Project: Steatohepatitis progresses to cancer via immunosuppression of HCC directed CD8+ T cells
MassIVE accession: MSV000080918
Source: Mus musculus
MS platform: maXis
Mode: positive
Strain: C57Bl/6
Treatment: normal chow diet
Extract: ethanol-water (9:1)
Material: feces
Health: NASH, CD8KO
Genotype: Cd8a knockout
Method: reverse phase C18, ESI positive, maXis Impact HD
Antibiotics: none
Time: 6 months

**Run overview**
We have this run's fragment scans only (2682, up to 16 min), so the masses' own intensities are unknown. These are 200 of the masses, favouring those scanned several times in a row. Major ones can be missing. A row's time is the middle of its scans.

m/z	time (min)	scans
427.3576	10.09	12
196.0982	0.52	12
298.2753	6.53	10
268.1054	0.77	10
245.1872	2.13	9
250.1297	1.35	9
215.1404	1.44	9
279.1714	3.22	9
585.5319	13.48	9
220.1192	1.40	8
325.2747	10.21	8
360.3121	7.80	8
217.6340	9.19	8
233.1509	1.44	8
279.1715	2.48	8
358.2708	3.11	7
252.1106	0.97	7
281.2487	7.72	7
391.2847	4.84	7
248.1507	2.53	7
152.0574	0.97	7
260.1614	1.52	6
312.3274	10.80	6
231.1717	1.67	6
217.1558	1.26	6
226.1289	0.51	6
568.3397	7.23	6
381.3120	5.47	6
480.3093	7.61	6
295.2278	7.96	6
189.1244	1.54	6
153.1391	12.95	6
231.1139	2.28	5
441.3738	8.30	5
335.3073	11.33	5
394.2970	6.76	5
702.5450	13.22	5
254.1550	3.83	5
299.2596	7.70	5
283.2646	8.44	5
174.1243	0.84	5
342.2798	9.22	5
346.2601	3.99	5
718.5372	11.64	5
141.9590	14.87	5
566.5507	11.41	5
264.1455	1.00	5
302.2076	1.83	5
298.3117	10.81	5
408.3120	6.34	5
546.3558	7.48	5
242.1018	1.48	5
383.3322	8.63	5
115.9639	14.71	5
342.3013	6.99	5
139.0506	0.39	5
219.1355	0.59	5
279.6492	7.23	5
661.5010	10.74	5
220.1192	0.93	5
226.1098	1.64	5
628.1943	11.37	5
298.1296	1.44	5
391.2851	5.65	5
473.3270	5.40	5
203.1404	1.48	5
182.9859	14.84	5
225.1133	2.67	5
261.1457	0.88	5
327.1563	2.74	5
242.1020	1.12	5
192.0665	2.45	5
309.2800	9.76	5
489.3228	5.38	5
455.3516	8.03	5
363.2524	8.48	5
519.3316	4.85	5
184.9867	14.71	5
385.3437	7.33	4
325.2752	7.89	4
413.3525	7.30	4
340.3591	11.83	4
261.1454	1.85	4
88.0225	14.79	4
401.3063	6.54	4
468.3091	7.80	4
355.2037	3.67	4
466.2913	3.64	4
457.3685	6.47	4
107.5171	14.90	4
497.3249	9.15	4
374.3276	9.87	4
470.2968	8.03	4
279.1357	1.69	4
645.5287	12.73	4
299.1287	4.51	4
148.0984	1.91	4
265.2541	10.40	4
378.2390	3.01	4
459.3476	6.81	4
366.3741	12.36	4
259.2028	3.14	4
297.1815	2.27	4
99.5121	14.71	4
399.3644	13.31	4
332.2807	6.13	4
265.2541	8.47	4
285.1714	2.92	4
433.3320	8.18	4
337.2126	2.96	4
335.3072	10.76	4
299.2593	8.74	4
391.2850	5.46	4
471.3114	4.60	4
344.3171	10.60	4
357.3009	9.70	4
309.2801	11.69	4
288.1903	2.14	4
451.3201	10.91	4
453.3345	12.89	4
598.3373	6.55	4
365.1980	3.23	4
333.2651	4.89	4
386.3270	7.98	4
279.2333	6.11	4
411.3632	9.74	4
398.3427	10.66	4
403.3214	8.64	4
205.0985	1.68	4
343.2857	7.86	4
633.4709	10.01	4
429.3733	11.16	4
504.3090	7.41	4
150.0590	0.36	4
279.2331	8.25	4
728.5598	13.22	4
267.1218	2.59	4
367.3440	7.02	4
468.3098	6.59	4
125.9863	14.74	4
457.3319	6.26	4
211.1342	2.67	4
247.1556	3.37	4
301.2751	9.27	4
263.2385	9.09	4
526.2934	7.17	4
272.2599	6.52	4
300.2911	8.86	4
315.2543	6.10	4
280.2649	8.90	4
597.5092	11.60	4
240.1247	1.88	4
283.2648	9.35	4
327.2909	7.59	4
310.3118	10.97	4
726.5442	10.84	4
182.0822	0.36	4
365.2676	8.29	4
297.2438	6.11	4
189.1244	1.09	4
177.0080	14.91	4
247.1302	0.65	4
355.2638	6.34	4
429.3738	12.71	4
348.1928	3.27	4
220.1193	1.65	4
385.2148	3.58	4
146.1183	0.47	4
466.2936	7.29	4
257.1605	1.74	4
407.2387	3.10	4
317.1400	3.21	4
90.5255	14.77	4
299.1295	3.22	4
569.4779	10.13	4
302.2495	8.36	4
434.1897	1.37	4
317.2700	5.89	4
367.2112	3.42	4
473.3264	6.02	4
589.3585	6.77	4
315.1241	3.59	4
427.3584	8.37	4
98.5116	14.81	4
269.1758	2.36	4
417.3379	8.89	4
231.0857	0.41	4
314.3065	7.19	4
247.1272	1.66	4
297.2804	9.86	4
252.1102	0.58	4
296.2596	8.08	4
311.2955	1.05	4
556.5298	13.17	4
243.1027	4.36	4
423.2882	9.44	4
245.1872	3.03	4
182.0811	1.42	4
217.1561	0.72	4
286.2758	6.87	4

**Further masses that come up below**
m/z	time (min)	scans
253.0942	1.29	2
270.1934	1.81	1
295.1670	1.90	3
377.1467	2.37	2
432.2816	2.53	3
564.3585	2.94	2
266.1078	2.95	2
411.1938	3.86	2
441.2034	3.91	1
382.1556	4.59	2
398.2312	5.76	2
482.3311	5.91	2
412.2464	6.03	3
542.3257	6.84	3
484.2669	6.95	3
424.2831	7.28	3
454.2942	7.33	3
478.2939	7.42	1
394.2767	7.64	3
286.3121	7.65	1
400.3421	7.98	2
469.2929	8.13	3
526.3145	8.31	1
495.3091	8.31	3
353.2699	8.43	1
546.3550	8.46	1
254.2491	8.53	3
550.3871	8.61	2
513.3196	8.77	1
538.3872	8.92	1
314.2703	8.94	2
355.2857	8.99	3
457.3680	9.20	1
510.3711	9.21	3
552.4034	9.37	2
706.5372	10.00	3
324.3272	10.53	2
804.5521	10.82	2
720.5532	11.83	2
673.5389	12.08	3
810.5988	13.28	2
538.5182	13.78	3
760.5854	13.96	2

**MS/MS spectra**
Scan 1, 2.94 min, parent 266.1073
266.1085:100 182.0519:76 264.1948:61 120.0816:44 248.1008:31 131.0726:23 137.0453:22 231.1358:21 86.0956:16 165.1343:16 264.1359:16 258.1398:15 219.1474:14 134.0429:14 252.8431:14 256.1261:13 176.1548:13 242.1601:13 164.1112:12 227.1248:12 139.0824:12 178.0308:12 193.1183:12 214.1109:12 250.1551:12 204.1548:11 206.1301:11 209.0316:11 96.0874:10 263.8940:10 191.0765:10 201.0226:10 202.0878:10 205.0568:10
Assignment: Tentatively CSc1nc(NCC=C(C)CO)c2[nH]cnc2n1 (C11H15N5OS, [M+H]+).

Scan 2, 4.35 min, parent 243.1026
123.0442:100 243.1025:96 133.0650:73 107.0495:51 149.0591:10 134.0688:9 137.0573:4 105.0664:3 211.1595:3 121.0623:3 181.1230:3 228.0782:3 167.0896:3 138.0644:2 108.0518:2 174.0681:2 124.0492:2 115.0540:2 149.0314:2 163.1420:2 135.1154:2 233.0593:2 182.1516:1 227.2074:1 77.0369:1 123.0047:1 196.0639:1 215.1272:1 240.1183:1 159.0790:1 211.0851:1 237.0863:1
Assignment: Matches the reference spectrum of Equol. Formula C15H14O3, ion [M+H]+, structure Oc1ccc(C2COc3cc(O)ccc3C2)cc1. A positional isomer or stereoisomer could give the same spectrum. Compound class: Isoflavonoids.
Peak formulas, by exact mass: m/z 107.0495 C7H7O+ hydroxybenzyl; m/z 123.0442 C7H7O2+; m/z 133.0650 C9H9O+; m/z 149.0591 C9H9O2+ (*C1COc2cc(O)ccc2C1); m/z 243.1025 precursor

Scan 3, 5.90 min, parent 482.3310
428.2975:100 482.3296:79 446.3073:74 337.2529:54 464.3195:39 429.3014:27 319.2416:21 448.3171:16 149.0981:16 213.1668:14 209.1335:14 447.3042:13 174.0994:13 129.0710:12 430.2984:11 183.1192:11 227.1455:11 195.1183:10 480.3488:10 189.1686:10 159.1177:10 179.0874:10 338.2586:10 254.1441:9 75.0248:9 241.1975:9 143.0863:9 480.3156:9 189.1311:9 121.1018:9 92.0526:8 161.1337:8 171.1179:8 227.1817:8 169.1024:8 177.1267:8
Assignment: [M+H]+ of C27H47NO4S; a weak lead is CSCCNC(=O)CCC(C)C1CCC2C3C(O)CC4CC(O)CCC4(C)C3CC(O)C12C or something close to it. (p = 0.52). Likely class: Steroids and steroid derivatives.
Peak formulas, by exact mass: m/z 92.0526 C3H10NS+; m/z 121.1018 C9H13+; m/z 129.0710 C10H9+; m/z 143.0863 C11H11+; m/z 159.1177 C12H15+; m/z 161.1337 C12H17+; m/z 169.1024 C13H13+; m/z 171.1179 C13H15+; m/z 177.1267 C12H17O+; m/z 179.0874 C14H11+; m/z 183.1192 C11H19S+; m/z 189.1311 C10H21OS+; m/z 189.1686 C11H25S+; m/z 195.1183 C15H15+; m/z 209.1335 C16H17+; m/z 213.1668 C13H25S+; m/z 254.1441 C10H24NO4S+; m/z 319.2416 C24H31+; m/z 337.2529 C24H33O+; m/z 428.2975 C27H42NOS+ (3 H2O lost); m/z 430.2984 C23H44NO4S+ (C4H4 lost); m/z 446.3073 C27H44NO2S+ (2 H2O lost); m/z 464.3195 C27H46NO3S+ (H2O lost); m/z 482.3296 precursor
Ranked candidates for C27H47NO4S [M+H]+: CSCCNC(=O)CCC(C)C1CCC2C3C(O)CC4CC(O)CCC4(C)C3CC(O)C12C (0.41); CSCCNC(=O)CCC(C)C1CCC2C3C(O)C(O)C4CC(O)CCC4(C)C3CCC12C (0.12); not listed (0.47)

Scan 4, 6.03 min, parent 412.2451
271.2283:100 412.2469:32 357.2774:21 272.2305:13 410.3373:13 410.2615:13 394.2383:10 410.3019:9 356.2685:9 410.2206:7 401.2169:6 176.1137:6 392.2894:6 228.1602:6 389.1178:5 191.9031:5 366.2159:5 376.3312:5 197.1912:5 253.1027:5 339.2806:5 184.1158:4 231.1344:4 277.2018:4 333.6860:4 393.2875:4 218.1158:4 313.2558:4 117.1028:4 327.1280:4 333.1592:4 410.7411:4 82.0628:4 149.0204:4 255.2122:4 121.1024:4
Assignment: lysophosphatidylethanolamine; LPE 13:0; C18H38NO7P; [M+H]+. Branching and the place of the chain on the backbone are not determined.
Peak formulas, by exact mass: m/z 197.1912 C13H25O+; m/z 228.1602 C12H22NO3+; m/z 271.2283 C16H31O3+; m/z 394.2383 C18H37NO6P+ (H2O lost); m/z 412.2469 precursor

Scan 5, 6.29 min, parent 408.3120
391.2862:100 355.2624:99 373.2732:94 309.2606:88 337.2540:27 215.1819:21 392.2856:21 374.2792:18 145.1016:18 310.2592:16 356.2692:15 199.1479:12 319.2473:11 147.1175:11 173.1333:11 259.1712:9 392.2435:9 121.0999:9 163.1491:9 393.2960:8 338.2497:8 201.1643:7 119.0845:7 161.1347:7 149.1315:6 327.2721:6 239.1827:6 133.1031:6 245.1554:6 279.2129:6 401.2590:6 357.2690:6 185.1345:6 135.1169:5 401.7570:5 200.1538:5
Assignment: Likely 12-Ketolithocholic acid, CC(CCC(=O)O)C1CCC2C3CCC4CC(O)CCC4(C)C3CC(=O)C12C or a close isomer (C24H38O4, [M+NH4]+). (p = 0.80). Likely class: Steroids and steroid derivatives.
Peak formulas, by exact mass: m/z 119.0845 C9H11+; m/z 135.1169 C10H15+; m/z 145.1016 C11H13+; m/z 147.1175 C11H15+; m/z 149.1315 C11H17+; m/z 163.1491 C12H19+; m/z 173.1333 C13H17+; m/z 185.1345 C14H17+; m/z 199.1479 C15H19+; m/z 201.1643 C15H21+; m/z 279.2129 C21H27+; m/z 309.2606 C23H33+; m/z 337.2540 C24H33O+; m/z 338.2497 C23H32NO+; m/z 355.2624 C24H35O2+ (2 H2O + NH3 lost); m/z 373.2732 C24H37O3+ (H2O + NH3 lost); m/z 391.2862 C24H39O4+ (NH3 lost)
Ranked candidates for C24H38O4 [M+NH4]+: 12-Ketolithocholic acid, CC(CCC(=O)O)C1CCC2C3CCC4CC(O)CCC4(C)C3CC(=O)C12C (0.47); 3a,7k-chenodeoxy-cholic-acid, CC(CCC(=O)O)C1CCC2C3C(=O)CC4CC(O)CCC4(C)C3CCC12C (0.07); 3beta-Hydroxy-11-oxo-5beta-cholan-24-oic Acid, CC(CCC(=O)O)C1CCC2C3CCC4CC(O)CCC4(C)C3C(=O)CC12C (0.04); CC(CCC(=O)O)C1CCC2C3CCC4CCCCC4(C)C3C(=O)C(O)C12C (0.03); not listed (0.39)

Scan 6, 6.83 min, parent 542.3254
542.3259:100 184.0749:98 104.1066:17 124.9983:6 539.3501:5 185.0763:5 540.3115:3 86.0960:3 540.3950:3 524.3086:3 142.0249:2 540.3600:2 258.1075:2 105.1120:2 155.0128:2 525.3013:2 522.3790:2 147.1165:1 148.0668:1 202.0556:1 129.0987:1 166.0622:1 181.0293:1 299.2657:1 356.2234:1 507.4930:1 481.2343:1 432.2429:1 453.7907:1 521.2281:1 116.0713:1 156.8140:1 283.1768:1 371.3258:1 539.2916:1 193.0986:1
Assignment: Fragments are those of a lysophosphatidylcholine. Mass fits LPC 20:5, C28H48NO7P, as [M+H]+. Double-bond position and branching are not determined.
Peak formulas, by exact mass: m/z 104.1066 C5H14NO+; m/z 542.3259 precursor

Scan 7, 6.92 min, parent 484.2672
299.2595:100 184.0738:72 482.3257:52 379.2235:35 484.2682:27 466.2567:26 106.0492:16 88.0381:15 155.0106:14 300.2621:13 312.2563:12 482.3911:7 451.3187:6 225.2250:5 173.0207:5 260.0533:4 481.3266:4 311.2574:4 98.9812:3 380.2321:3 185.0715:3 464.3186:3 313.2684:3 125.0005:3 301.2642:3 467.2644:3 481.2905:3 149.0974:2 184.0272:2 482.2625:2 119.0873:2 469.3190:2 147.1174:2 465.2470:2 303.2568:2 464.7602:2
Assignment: Tentatively the lipid LPS 15:0 (C21H42NO9P, [M+H]+). (p = 0.64).
Peak formulas, by exact mass: m/z 106.0492 C3H8NO3+; m/z 155.0106 C3H8O5P+; m/z 173.0207 C3H10O6P+; m/z 184.0738 C5H15NO4P+; m/z 260.0533 C6H15NO8P+; m/z 299.2595 C18H35O3+; m/z 312.2563 C18H34NO3+; m/z 379.2235 C18H36O6P+; m/z 466.2567 C21H41NO8P+ (H2O lost); m/z 484.2682 precursor

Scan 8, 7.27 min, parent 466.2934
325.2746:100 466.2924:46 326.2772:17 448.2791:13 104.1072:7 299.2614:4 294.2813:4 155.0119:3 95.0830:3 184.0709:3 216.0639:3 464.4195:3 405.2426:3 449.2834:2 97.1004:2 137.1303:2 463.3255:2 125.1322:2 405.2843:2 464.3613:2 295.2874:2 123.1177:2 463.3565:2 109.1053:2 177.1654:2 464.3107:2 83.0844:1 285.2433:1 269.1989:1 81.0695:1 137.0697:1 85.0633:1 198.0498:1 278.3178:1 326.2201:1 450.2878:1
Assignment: Level 3: LPE 17:1 | C22H44NO7P | [M+H]+.
Peak formulas, by exact mass: m/z 325.2746 C20H37O3+; m/z 466.2924 precursor

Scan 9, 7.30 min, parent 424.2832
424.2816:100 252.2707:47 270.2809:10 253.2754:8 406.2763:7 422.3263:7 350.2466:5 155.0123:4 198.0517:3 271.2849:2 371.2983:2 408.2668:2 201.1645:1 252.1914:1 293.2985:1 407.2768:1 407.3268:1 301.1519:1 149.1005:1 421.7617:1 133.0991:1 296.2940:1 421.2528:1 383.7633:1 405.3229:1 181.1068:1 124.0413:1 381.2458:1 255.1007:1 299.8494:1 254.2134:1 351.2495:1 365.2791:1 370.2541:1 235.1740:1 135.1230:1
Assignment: Probably LPE O-15:1, C20H42NO6P, as [M+H]+. (p = 0.86).
Peak formulas, by exact mass: m/z 198.0517 C5H13NO5P+; m/z 252.2707 C17H34N+; m/z 270.2809 C17H36NO+; m/z 350.2466 C17H37NO4P+ (C3H6O2 lost); m/z 424.2816 precursor

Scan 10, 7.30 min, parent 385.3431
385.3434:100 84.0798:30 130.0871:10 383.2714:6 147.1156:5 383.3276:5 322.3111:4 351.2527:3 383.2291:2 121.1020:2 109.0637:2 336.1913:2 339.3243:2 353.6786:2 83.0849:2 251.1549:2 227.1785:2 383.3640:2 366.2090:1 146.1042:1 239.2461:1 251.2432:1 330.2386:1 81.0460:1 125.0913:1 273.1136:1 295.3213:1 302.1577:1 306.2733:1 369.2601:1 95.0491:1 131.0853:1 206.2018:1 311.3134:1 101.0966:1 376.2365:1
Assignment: [M+H]+ of C22H44N2O3; a weak lead is Lys-C16:0, CCCCCCCCCCCCCCCC(=O)NC(CCCCN)C(=O)O or something close to it. (p = 0.68). Likely class: Carboxylic acids and derivatives.
Peak formulas, by exact mass: m/z 81.0460 C4H5N2+; m/z 83.0849 C6H11+; m/z 84.0798 C5H10N+; m/z 95.0491 C6H7O+; m/z 101.0966 C6H13O+; m/z 109.0637 C7H9O+; m/z 121.1020 C9H13+; m/z 130.0871 C6H12NO2+; m/z 131.0853 C10H11+; m/z 322.3111 C21H40NO+ (CH5NO2 lost); m/z 385.3434 precursor
Ranked candidates for C22H44N2O3 [M+H]+: Lys-C16:0, CCCCCCCCCCCCCCCC(=O)NC(CCCCN)C(=O)O (0.22); 2-amino-6-(hexadecanoylamino)hexanoic acid, CCCCCCCCCCCCCCCC(=O)NCCCCC(N)C(=O)O (0.07); not listed (0.71)

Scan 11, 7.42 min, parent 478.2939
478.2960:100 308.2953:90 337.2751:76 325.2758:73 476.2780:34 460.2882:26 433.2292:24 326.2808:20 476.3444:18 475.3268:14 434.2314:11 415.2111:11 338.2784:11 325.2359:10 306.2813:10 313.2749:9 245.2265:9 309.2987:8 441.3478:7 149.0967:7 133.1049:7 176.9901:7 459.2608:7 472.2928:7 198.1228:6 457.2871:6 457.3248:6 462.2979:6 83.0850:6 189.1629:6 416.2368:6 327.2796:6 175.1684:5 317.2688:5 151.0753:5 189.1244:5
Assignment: LPE 18:2, C23H44NO7P, [M+H]+; lysophosphatidylethanolamine by its class-specific fragments. Double-bond position and branching are not determined.
Peak formulas, by exact mass: m/z 83.0850 C6H11+; m/z 149.0967 C10H13O+; m/z 151.0753 C9H11O2+; m/z 175.1684 C10H23O2+; m/z 189.1629 C14H21+; m/z 245.2265 C18H29+; m/z 306.2813 C20H36NO+; m/z 308.2953 C20H38NO+; m/z 313.2749 C19H37O3+; m/z 317.2688 C18H37O4+; m/z 325.2359 C19H33O4+; m/z 325.2758 C20H37O3+; m/z 337.2751 C21H37O3+; m/z 478.2960 precursor

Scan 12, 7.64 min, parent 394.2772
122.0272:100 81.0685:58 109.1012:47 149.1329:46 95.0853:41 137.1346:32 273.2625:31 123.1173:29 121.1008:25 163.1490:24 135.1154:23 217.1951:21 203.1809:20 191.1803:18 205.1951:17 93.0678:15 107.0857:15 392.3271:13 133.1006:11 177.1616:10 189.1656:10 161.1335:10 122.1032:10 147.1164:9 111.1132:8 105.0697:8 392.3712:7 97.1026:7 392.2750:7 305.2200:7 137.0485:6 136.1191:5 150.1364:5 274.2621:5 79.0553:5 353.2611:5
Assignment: Tentatively S-geranylgeranyl-cysteine, CC(C)=CCCC(C)=CCCC(C)=CCCC(C)=CCSCC(N)C(=O)O (C23H39NO2S, [M+H]+). (p = 0.56). Likely class: Prenol lipids.
Peak formulas, by exact mass: m/z 79.0553 C6H7+; m/z 95.0853 C7H11+; m/z 97.1026 C7H13+; m/z 105.0697 C8H9+; m/z 107.0857 C8H11+; m/z 109.1012 C8H13+; m/z 121.1008 C9H13+; m/z 122.0272 C3H8NO2S+; m/z 123.1173 C9H15+; m/z 133.1006 C10H13+; m/z 147.1164 C11H15+; m/z 149.1329 C11H17+; m/z 161.1335 C12H17+; m/z 163.1490 C12H19+; m/z 189.1656 C14H21+; m/z 191.1803 C14H23+; m/z 203.1809 C15H23+; m/z 205.1951 C15H25+; m/z 217.1951 C16H25+; m/z 273.2625 C17H37S+
Ranked candidates for C23H39NO2S [M+H]+: S-geranylgeranyl-cysteine, CC(C)=CCCC(C)=CCCC(C)=CCCC(C)=CCSCC(N)C(=O)O (0.56); CC(C)=CCCC(C)=CCC(C=C(C)CCC=C(C)C)SCC(N)C(=O)O (0.06); CC(C)=CCCC(C)=CCCC(C)=CCCC(C)=CCNC(CS)C(=O)O (0.05); CC(C)=CCCC(C)=CCCC(C)=CCCC(C)=CCOC(=O)C(N)CS (0.03); not listed (0.30)

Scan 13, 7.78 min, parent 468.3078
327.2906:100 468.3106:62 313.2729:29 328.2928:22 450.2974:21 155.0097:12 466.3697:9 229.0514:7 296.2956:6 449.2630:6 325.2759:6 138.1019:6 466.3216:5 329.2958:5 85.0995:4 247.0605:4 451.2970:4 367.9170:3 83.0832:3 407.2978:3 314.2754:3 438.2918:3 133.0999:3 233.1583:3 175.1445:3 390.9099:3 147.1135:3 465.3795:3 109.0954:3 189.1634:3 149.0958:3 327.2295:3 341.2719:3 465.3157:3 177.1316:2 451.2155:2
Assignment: LPE 17:0, C22H46NO7P, [M+H]+; lysophosphatidylethanolamine by its class-specific fragments.
Peak formulas, by exact mass: m/z 155.0097 C3H8O5P+; m/z 296.2956 C19H38NO+; m/z 313.2729 C19H37O3+; m/z 325.2759 C20H37O3+; m/z 327.2906 C20H39O3+; m/z 450.2974 C22H45NO6P+ (H2O lost); m/z 468.3106 precursor

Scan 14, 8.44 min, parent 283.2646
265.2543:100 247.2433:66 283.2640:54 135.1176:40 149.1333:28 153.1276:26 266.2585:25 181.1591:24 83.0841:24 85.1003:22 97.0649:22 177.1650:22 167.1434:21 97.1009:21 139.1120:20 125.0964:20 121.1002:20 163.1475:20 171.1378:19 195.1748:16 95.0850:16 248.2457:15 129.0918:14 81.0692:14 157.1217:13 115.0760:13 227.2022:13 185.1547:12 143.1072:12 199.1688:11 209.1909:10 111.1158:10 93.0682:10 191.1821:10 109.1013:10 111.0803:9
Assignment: C18H34O2, seen as [M+H]+: FA 18:1. Compound class: fatty acid.
Peak formulas, by exact mass: m/z 95.0850 C7H11+; m/z 97.0649 C6H9O+; m/z 97.1009 C7H13+; m/z 109.1013 C8H13+; m/z 111.0803 C7H11O+; m/z 111.1158 C8H15+; m/z 115.0760 C6H11O2+; m/z 121.1002 C9H13+; m/z 125.0964 C8H13O+; m/z 129.0918 C7H13O2+; m/z 135.1176 C10H15+; m/z 139.1120 C9H15O+; m/z 143.1072 C8H15O2+; m/z 149.1333 C11H17+; m/z 153.1276 C10H17O+; m/z 167.1434 C11H19O+; m/z 171.1378 C10H19O2+; m/z 181.1591 C12H21O+; m/z 185.1547 C11H21O2+ (C7H14 lost); m/z 195.1748 C13H23O+ (C5H12O lost); m/z 199.1688 C12H23O2+ (C6H12 lost); m/z 209.1909 C14H25O+ (C4H10O lost); m/z 247.2433 C18H31+ (2 H2O lost); m/z 265.2543 C18H33O+ (H2O lost); m/z 283.2640 precursor

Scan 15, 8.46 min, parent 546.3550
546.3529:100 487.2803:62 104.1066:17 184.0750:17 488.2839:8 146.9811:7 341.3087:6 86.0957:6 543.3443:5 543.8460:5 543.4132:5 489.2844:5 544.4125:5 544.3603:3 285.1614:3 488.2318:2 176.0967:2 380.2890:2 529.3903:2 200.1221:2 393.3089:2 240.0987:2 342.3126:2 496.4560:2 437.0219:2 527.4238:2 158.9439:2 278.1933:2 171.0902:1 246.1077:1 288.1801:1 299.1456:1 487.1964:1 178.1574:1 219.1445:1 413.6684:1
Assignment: Tentative: LPC 18:0 (C26H54NO7P, [M+Na]+). Compound class: lysophosphatidylcholine.
Peak formulas, by exact mass: m/z 86.0957 C5H12N+; m/z 104.1066 C5H14NO+; m/z 146.9811 C2H5NaO4P+; m/z 487.2803 C23H45NaO7P+ (C3H9N lost); m/z 546.3529 precursor

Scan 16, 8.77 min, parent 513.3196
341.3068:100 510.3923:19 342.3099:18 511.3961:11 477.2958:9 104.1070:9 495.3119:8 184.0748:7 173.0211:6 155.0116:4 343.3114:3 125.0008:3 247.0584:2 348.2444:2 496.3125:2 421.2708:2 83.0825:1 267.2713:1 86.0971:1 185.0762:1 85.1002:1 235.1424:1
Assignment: Probably LPG 18:0, C24H49O9P, as [M+H]+. (p = 0.80).
Peak formulas, by exact mass: m/z 155.0116 C3H8O5P+; m/z 173.0211 C3H10O6P+; m/z 341.3068 C21H41O3+; m/z 477.2958 C24H46O7P+ (2 H2O lost); m/z 495.3119 C24H48O8P+ (H2O lost)

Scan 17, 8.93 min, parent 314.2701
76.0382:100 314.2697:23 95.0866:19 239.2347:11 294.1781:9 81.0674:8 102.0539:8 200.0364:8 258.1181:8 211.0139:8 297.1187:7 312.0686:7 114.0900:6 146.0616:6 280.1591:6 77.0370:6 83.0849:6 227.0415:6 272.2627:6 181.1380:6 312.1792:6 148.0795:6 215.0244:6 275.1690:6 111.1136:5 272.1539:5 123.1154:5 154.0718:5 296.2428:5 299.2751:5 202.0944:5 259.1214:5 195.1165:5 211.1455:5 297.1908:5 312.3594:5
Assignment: [M+H]+ of C18H35NO3; a weak lead is N-palmitoylglycine, CCCCCCCCCCCCCCCC(=O)NCC(=O)O or something close to it. (p = 0.58). Likely class: Carboxylic acids and derivatives.
Peak formulas, by exact mass: m/z 76.0382 C2H6NO2+; m/z 83.0849 C6H11+; m/z 95.0866 C7H11+; m/z 102.0539 C4H8NO2+; m/z 314.2697 precursor

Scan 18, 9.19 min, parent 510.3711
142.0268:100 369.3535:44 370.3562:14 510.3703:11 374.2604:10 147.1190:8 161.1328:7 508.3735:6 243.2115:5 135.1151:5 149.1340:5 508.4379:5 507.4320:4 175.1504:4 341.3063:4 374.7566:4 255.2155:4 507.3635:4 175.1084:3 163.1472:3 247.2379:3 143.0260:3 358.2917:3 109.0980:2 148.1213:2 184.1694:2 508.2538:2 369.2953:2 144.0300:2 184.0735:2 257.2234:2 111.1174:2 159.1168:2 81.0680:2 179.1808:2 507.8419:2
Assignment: Likely CC(C)CCCC(C)C1CCC2C3CC=C4CC(OP(=O)(O)OCCN)CCC4(C)C3CCC12C or a close isomer (C29H52NO4P, [M+H]+). (p = 0.74). Likely class: Steroids and steroid derivatives.
Peak formulas, by exact mass: m/z 142.0268 C2H9NO4P+; m/z 149.1340 C11H17+; m/z 161.1328 C12H17+; m/z 243.2115 C18H27+; m/z 369.3535 C27H45+; m/z 510.3703 precursor
Ranked candidates for C29H52NO4P [M+H]+: CC(C)CCCC(C)C1CCC2C3CC=C4CC(OP(=O)(O)OCCN)CCC4(C)C3CCC12C (0.34); not listed (0.66)

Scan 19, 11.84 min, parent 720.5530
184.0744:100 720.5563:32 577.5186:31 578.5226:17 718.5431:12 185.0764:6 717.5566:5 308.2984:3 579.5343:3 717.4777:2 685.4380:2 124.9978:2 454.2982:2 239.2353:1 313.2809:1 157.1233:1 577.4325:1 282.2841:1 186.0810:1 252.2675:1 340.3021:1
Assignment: Level 3: PC 31:0 | C39H78NO8P | [M+H]+.
Peak formulas, by exact mass: m/z 184.0744 C5H15NO4P+; m/z 577.5186 C37H69O4+; m/z 720.5563 precursor

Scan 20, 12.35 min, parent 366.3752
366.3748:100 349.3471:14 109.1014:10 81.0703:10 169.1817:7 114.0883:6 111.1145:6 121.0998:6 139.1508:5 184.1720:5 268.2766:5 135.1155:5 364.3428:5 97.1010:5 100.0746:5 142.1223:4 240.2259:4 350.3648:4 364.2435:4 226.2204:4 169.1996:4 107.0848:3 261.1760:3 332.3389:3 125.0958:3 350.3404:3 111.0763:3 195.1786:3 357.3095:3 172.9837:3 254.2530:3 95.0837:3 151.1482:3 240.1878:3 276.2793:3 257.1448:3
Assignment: Probably FA 24:1 amide, C24H47NO, as [M+H]+.

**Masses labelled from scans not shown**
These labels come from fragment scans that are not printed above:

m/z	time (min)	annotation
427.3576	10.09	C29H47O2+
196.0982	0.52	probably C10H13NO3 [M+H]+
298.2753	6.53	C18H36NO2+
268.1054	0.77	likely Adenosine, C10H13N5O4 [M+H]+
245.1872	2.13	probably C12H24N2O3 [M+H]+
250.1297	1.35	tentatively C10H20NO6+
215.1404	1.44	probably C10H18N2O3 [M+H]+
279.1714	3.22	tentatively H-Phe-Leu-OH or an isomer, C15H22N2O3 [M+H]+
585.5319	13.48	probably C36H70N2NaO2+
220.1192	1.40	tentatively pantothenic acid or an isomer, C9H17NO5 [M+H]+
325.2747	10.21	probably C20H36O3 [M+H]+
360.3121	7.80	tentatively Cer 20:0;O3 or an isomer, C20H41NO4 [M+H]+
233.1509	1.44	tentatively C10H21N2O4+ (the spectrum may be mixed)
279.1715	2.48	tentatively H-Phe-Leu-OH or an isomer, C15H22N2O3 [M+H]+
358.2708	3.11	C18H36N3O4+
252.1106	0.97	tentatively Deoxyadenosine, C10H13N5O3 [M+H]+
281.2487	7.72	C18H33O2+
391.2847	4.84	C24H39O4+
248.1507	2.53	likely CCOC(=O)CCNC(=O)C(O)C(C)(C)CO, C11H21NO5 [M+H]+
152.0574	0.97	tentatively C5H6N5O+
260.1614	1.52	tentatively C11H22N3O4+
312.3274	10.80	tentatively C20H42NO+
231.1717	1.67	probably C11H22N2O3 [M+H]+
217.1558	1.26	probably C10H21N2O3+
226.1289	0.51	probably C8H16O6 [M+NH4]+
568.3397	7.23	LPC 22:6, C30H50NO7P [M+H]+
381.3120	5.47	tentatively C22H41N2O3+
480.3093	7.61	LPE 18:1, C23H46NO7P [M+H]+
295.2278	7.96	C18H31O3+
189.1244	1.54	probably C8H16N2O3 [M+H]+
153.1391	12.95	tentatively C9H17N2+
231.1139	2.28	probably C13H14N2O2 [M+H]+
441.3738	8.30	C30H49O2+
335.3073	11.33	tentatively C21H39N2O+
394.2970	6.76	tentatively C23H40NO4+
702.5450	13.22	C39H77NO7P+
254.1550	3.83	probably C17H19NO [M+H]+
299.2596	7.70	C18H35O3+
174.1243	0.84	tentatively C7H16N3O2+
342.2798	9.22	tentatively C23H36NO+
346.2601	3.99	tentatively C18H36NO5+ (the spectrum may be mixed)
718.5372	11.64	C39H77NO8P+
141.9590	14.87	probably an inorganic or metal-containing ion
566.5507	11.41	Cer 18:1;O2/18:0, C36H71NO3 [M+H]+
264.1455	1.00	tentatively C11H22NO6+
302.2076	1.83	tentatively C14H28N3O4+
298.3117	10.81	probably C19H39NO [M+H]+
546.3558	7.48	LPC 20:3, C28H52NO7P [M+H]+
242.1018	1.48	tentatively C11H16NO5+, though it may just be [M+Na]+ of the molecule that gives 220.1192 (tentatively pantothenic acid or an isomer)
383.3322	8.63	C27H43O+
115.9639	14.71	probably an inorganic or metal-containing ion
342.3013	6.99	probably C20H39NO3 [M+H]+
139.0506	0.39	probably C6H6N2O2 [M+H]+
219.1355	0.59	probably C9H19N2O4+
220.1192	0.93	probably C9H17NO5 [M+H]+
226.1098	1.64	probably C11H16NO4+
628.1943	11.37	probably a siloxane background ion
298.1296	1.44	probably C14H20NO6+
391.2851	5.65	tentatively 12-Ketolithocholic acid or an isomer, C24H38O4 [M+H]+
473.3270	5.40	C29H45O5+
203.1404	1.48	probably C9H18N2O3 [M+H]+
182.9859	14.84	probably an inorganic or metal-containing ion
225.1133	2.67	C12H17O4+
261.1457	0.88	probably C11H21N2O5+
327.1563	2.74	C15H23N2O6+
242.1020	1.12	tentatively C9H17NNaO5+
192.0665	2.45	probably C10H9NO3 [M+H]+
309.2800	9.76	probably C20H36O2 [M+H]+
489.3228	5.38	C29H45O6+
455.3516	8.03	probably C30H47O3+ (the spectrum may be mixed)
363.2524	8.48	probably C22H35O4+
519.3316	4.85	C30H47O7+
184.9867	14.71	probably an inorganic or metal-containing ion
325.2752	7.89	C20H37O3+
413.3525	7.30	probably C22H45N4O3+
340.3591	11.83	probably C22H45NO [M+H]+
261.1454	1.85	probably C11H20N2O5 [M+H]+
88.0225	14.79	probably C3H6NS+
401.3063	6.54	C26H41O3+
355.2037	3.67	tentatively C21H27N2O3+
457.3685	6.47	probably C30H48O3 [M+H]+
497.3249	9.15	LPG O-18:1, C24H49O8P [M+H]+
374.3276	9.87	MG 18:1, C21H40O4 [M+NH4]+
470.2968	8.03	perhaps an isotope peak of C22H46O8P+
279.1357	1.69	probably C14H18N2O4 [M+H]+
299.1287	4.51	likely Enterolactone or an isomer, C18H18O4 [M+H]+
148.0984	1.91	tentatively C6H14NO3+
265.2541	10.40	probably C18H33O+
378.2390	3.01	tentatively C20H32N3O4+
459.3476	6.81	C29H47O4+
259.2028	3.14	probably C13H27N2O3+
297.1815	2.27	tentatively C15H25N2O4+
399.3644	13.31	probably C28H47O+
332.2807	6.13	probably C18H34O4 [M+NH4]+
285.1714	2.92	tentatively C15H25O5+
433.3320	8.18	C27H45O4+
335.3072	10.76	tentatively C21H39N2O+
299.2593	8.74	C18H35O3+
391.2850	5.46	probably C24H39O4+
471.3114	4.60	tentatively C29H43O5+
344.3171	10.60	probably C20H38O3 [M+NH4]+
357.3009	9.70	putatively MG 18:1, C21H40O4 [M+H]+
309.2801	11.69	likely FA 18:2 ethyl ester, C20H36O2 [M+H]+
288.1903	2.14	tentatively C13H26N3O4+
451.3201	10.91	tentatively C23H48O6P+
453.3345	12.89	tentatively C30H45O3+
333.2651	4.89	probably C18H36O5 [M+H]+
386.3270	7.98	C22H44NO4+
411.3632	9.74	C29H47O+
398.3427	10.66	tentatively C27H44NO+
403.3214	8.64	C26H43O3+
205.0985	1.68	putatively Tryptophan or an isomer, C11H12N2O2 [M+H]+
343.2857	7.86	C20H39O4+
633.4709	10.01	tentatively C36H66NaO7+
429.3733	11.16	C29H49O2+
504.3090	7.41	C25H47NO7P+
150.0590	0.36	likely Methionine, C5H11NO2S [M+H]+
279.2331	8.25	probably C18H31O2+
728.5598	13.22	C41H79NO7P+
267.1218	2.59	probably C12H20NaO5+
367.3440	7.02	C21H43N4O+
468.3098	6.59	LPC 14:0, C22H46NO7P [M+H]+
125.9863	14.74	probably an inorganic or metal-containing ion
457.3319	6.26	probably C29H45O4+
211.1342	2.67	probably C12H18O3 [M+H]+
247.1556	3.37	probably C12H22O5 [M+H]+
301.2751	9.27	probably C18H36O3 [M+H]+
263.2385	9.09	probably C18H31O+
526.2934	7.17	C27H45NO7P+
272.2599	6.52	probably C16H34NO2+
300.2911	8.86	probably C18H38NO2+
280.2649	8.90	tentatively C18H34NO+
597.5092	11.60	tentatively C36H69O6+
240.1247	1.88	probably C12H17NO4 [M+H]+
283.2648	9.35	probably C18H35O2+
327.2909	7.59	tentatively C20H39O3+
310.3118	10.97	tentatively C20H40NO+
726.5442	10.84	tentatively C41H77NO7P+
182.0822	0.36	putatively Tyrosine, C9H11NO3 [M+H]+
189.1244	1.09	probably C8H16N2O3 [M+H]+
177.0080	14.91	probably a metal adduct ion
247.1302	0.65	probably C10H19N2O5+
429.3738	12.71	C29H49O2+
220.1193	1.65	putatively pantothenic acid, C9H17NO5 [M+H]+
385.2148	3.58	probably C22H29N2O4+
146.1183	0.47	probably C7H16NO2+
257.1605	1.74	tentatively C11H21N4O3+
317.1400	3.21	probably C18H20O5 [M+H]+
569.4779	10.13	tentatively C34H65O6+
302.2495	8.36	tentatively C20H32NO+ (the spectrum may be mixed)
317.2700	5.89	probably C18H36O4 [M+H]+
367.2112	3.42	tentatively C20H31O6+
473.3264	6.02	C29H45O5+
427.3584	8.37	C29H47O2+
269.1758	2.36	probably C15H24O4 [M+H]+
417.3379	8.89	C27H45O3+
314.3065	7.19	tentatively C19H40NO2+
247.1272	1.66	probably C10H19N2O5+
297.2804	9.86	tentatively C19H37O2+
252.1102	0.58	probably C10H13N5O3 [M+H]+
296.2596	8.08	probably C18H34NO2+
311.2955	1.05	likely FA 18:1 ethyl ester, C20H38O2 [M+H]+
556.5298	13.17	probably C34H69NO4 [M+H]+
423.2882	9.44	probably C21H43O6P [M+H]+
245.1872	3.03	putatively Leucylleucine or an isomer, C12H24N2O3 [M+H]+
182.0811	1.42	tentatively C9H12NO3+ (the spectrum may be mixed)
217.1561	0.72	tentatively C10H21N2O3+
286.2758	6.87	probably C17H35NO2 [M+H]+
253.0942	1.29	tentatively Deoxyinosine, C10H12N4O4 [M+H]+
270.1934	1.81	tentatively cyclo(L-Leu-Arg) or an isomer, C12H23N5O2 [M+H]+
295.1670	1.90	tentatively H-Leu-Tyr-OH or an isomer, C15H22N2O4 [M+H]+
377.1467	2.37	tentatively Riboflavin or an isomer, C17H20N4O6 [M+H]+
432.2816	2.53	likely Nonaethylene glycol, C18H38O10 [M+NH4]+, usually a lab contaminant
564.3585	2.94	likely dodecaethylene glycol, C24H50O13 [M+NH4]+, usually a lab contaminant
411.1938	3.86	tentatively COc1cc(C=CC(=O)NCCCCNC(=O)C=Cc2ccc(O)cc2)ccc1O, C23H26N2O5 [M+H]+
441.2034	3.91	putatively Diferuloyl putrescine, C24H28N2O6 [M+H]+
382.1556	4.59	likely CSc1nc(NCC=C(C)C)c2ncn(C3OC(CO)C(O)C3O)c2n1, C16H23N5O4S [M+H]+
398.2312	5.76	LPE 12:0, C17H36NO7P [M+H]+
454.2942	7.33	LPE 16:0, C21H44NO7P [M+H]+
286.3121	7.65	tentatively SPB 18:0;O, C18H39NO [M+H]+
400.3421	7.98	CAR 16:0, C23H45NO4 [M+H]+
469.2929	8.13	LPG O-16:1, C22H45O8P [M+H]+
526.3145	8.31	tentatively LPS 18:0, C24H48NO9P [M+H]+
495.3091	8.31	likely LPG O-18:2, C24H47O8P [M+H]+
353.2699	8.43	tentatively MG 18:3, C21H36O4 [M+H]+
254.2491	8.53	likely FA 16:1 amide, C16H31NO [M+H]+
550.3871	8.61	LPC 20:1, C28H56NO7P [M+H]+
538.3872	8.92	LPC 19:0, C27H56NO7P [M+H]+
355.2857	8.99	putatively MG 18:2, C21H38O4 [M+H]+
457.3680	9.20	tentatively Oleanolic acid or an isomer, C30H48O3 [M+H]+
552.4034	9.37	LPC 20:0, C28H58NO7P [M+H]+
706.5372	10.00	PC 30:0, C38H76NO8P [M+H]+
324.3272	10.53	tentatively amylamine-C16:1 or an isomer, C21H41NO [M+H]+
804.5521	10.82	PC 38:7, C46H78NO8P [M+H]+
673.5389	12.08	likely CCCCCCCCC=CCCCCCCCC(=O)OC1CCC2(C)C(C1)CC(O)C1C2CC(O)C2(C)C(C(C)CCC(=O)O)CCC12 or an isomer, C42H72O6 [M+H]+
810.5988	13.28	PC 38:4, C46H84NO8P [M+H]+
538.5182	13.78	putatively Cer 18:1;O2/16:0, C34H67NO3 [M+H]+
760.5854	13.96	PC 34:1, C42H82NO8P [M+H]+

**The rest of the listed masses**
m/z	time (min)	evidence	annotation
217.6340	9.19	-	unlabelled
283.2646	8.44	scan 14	putatively FA 18:1, C18H34O2 [M+H]+
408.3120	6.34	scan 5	likely 12-Ketolithocholic acid or an isomer, C24H38O4 [M+NH4]+
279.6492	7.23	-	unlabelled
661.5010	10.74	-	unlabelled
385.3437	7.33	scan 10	tentatively Lys-C16:0 or an isomer, C22H44N2O3 [M+H]+
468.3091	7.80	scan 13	LPE 17:0, C22H46NO7P [M+H]+
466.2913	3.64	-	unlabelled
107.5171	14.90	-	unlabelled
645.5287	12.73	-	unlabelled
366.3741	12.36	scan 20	likely FA 24:1 amide, C24H47NO [M+H]+, usually a lab contaminant
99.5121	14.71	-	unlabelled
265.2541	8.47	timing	probably [M+H-H2O]+ of the molecule that gives 283.2646 (putatively FA 18:1)
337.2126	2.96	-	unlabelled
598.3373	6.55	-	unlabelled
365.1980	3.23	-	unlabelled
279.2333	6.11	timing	probably [M+H-2H2O]+ of the molecule that gives 332.2807 (C18H34O4)
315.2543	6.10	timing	probably [M+H]+ of the molecule that gives 332.2807 (C18H34O4)
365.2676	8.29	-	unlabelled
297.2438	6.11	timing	probably [M+H-H2O]+ of the molecule that gives 332.2807 (C18H34O4)
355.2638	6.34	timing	probably [M+H-2H2O]+ of the molecule that gives 408.3120 (likely 12-Ketolithocholic acid or an isomer)
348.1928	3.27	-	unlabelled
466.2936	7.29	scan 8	LPE 17:1, C22H44NO7P [M+H]+
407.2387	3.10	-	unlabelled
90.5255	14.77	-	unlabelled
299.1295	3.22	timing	probably [M+H-H2O]+ of the molecule that gives 317.1400 (C18H20O5)
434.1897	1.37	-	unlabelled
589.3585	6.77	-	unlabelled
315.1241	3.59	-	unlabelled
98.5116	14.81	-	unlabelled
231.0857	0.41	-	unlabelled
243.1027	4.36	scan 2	putatively Equol, C15H14O3 [M+H]+
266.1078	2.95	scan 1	tentatively CSc1nc(NCC=C(C)CO)c2[nH]cnc2n1, C11H15N5OS [M+H]+
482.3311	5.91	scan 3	tentatively CSCCNC(=O)CCC(C)C1CCC2C3C(O)CC4CC(O)CCC4(C)C3CC(O)C12C or an isomer, C27H47NO4S [M+H]+
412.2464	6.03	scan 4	LPE 13:0, C18H38NO7P [M+H]+
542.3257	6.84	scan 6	LPC 20:5, C28H48NO7P [M+H]+
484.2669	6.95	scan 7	tentatively LPS 15:0, C21H42NO9P [M+H]+
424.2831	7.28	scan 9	likely LPE O-15:1, C20H42NO6P [M+H]+
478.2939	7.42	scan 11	LPE 18:2, C23H44NO7P [M+H]+
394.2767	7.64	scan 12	tentatively S-geranylgeranyl-cysteine, C23H39NO2S [M+H]+
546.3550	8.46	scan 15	tentatively LPC 18:0 or an isomer, C26H54NO7P [M+Na]+
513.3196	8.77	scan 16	likely LPG 18:0, C24H49O9P [M+H]+
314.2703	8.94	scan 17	tentatively N-palmitoylglycine or an isomer, C18H35NO3 [M+H]+
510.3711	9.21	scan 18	likely CC(C)CCCC(C)C1CCC2C3CC=C4CC(OP(=O)(O)OCCN)CCC4(C)C3CCC12C or an isomer, C29H52NO4P [M+H]+
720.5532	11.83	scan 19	PC 31:0, C39H78NO8P [M+H]+

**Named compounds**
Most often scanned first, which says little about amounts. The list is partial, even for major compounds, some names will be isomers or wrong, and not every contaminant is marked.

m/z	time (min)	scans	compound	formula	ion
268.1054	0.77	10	likely Adenosine	C10H13N5O4	[M+H]+
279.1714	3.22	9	tentatively H-Phe-Leu-OH or an isomer	C15H22N2O3	[M+H]+
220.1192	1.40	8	tentatively pantothenic acid or an isomer	C9H17NO5	[M+H]+
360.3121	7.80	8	tentatively Cer 20:0;O3 or an isomer	C20H41NO4	[M+H]+
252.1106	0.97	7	tentatively Deoxyadenosine	C10H13N5O3	[M+H]+
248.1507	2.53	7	likely CCOC(=O)CCNC(=O)C(O)C(C)(C)CO	C11H21NO5	[M+H]+
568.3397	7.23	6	LPC 22:6	C30H50NO7P	[M+H]+
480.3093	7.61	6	LPE 18:1	C23H46NO7P	[M+H]+
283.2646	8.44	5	putatively FA 18:1	C18H34O2	[M+H]+
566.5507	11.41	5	Cer 18:1;O2/18:0	C36H71NO3	[M+H]+
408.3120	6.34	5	likely 12-Ketolithocholic acid or an isomer	C24H38O4	[M+NH4]+
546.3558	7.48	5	LPC 20:3	C28H52NO7P	[M+H]+
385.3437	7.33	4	tentatively Lys-C16:0 or an isomer	C22H44N2O3	[M+H]+
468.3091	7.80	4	LPE 17:0	C22H46NO7P	[M+H]+
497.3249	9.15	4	LPG O-18:1	C24H49O8P	[M+H]+
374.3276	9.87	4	MG 18:1	C21H40O4	[M+NH4]+
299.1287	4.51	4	likely Enterolactone or an isomer	C18H18O4	[M+H]+
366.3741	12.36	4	likely FA 24:1 amide, usually a lab contaminant	C24H47NO	[M+H]+
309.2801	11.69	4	likely FA 18:2 ethyl ester	C20H36O2	[M+H]+
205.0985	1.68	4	putatively Tryptophan or an isomer	C11H12N2O2	[M+H]+
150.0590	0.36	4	likely Methionine	C5H11NO2S	[M+H]+
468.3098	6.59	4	LPC 14:0	C22H46NO7P	[M+H]+
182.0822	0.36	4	putatively Tyrosine	C9H11NO3	[M+H]+
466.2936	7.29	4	LPE 17:1	C22H44NO7P	[M+H]+
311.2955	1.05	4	likely FA 18:1 ethyl ester	C20H38O2	[M+H]+
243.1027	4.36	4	putatively Equol	C15H14O3	[M+H]+
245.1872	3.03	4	putatively Leucylleucine or an isomer	C12H24N2O3	[M+H]+
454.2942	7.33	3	LPE 16:0	C21H44NO7P	[M+H]+
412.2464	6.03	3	LPE 13:0	C18H38NO7P	[M+H]+
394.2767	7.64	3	tentatively S-geranylgeranyl-cysteine	C23H39NO2S	[M+H]+
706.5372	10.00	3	PC 30:0	C38H76NO8P	[M+H]+
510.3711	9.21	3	likely CC(C)CCCC(C)C1CCC2C3CC=C4CC(OP(=O)(O)OCCN)CCC4(C)C3CCC12C or an isomer	C29H52NO4P	[M+H]+
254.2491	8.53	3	likely FA 16:1 amide	C16H31NO	[M+H]+
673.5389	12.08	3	likely CCCCCCCCC=CCCCCCCCC(=O)OC1CCC2(C)C(C1)CC(O)C1C2CC(O)C2(C)C(C(C)CCC(=O)O)CCC12 or an isomer	C42H72O6	[M+H]+
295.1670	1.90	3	tentatively H-Leu-Tyr-OH or an isomer	C15H22N2O4	[M+H]+
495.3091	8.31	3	likely LPG O-18:2	C24H47O8P	[M+H]+
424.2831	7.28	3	likely LPE O-15:1	C20H42NO6P	[M+H]+
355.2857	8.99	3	putatively MG 18:2	C21H38O4	[M+H]+
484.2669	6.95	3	tentatively LPS 15:0	C21H42NO9P	[M+H]+
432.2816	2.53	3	likely Nonaethylene glycol, usually a lab contaminant	C18H38O10	[M+NH4]+
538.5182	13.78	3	putatively Cer 18:1;O2/16:0	C34H67NO3	[M+H]+
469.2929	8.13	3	LPG O-16:1	C22H45O8P	[M+H]+
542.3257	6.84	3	LPC 20:5	C28H48NO7P	[M+H]+
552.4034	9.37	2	LPC 20:0	C28H58NO7P	[M+H]+
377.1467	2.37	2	tentatively Riboflavin or an isomer	C17H20N4O6	[M+H]+
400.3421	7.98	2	CAR 16:0	C23H45NO4	[M+H]+
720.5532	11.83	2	PC 31:0	C39H78NO8P	[M+H]+
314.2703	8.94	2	tentatively N-palmitoylglycine or an isomer	C18H35NO3	[M+H]+
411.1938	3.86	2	tentatively COc1cc(C=CC(=O)NCCCCNC(=O)C=Cc2ccc(O)cc2)ccc1O	C23H26N2O5	[M+H]+
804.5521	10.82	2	PC 38:7	C46H78NO8P	[M+H]+
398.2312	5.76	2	LPE 12:0	C17H36NO7P	[M+H]+
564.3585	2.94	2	likely dodecaethylene glycol, usually a lab contaminant	C24H50O13	[M+NH4]+
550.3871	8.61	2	LPC 20:1	C28H56NO7P	[M+H]+
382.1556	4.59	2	likely CSc1nc(NCC=C(C)C)c2ncn(C3OC(CO)C(O)C3O)c2n1	C16H23N5O4S	[M+H]+
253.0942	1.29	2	tentatively Deoxyinosine	C10H12N4O4	[M+H]+
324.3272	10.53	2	tentatively amylamine-C16:1 or an isomer	C21H41NO	[M+H]+
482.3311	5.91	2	tentatively CSCCNC(=O)CCC(C)C1CCC2C3C(O)CC4CC(O)CCC4(C)C3CC(O)C12C or an isomer	C27H47NO4S	[M+H]+
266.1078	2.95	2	tentatively CSc1nc(NCC=C(C)CO)c2[nH]cnc2n1	C11H15N5OS	[M+H]+
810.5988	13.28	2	PC 38:4	C46H84NO8P	[M+H]+
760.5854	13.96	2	PC 34:1	C42H82NO8P	[M+H]+
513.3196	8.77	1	likely LPG 18:0	C24H49O9P	[M+H]+
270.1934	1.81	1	tentatively cyclo(L-Leu-Arg) or an isomer	C12H23N5O2	[M+H]+
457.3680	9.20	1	tentatively Oleanolic acid or an isomer	C30H48O3	[M+H]+
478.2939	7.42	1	LPE 18:2	C23H44NO7P	[M+H]+
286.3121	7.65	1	tentatively SPB 18:0;O	C18H39NO	[M+H]+
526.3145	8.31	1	tentatively LPS 18:0	C24H48NO9P	[M+H]+
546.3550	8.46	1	tentatively LPC 18:0 or an isomer	C26H54NO7P	[M+Na]+
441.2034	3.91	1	putatively Diferuloyl putrescine	C24H28N2O6	[M+H]+
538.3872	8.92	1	LPC 19:0	C27H56NO7P	[M+H]+
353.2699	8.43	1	tentatively MG 18:3	C21H36O4	[M+H]+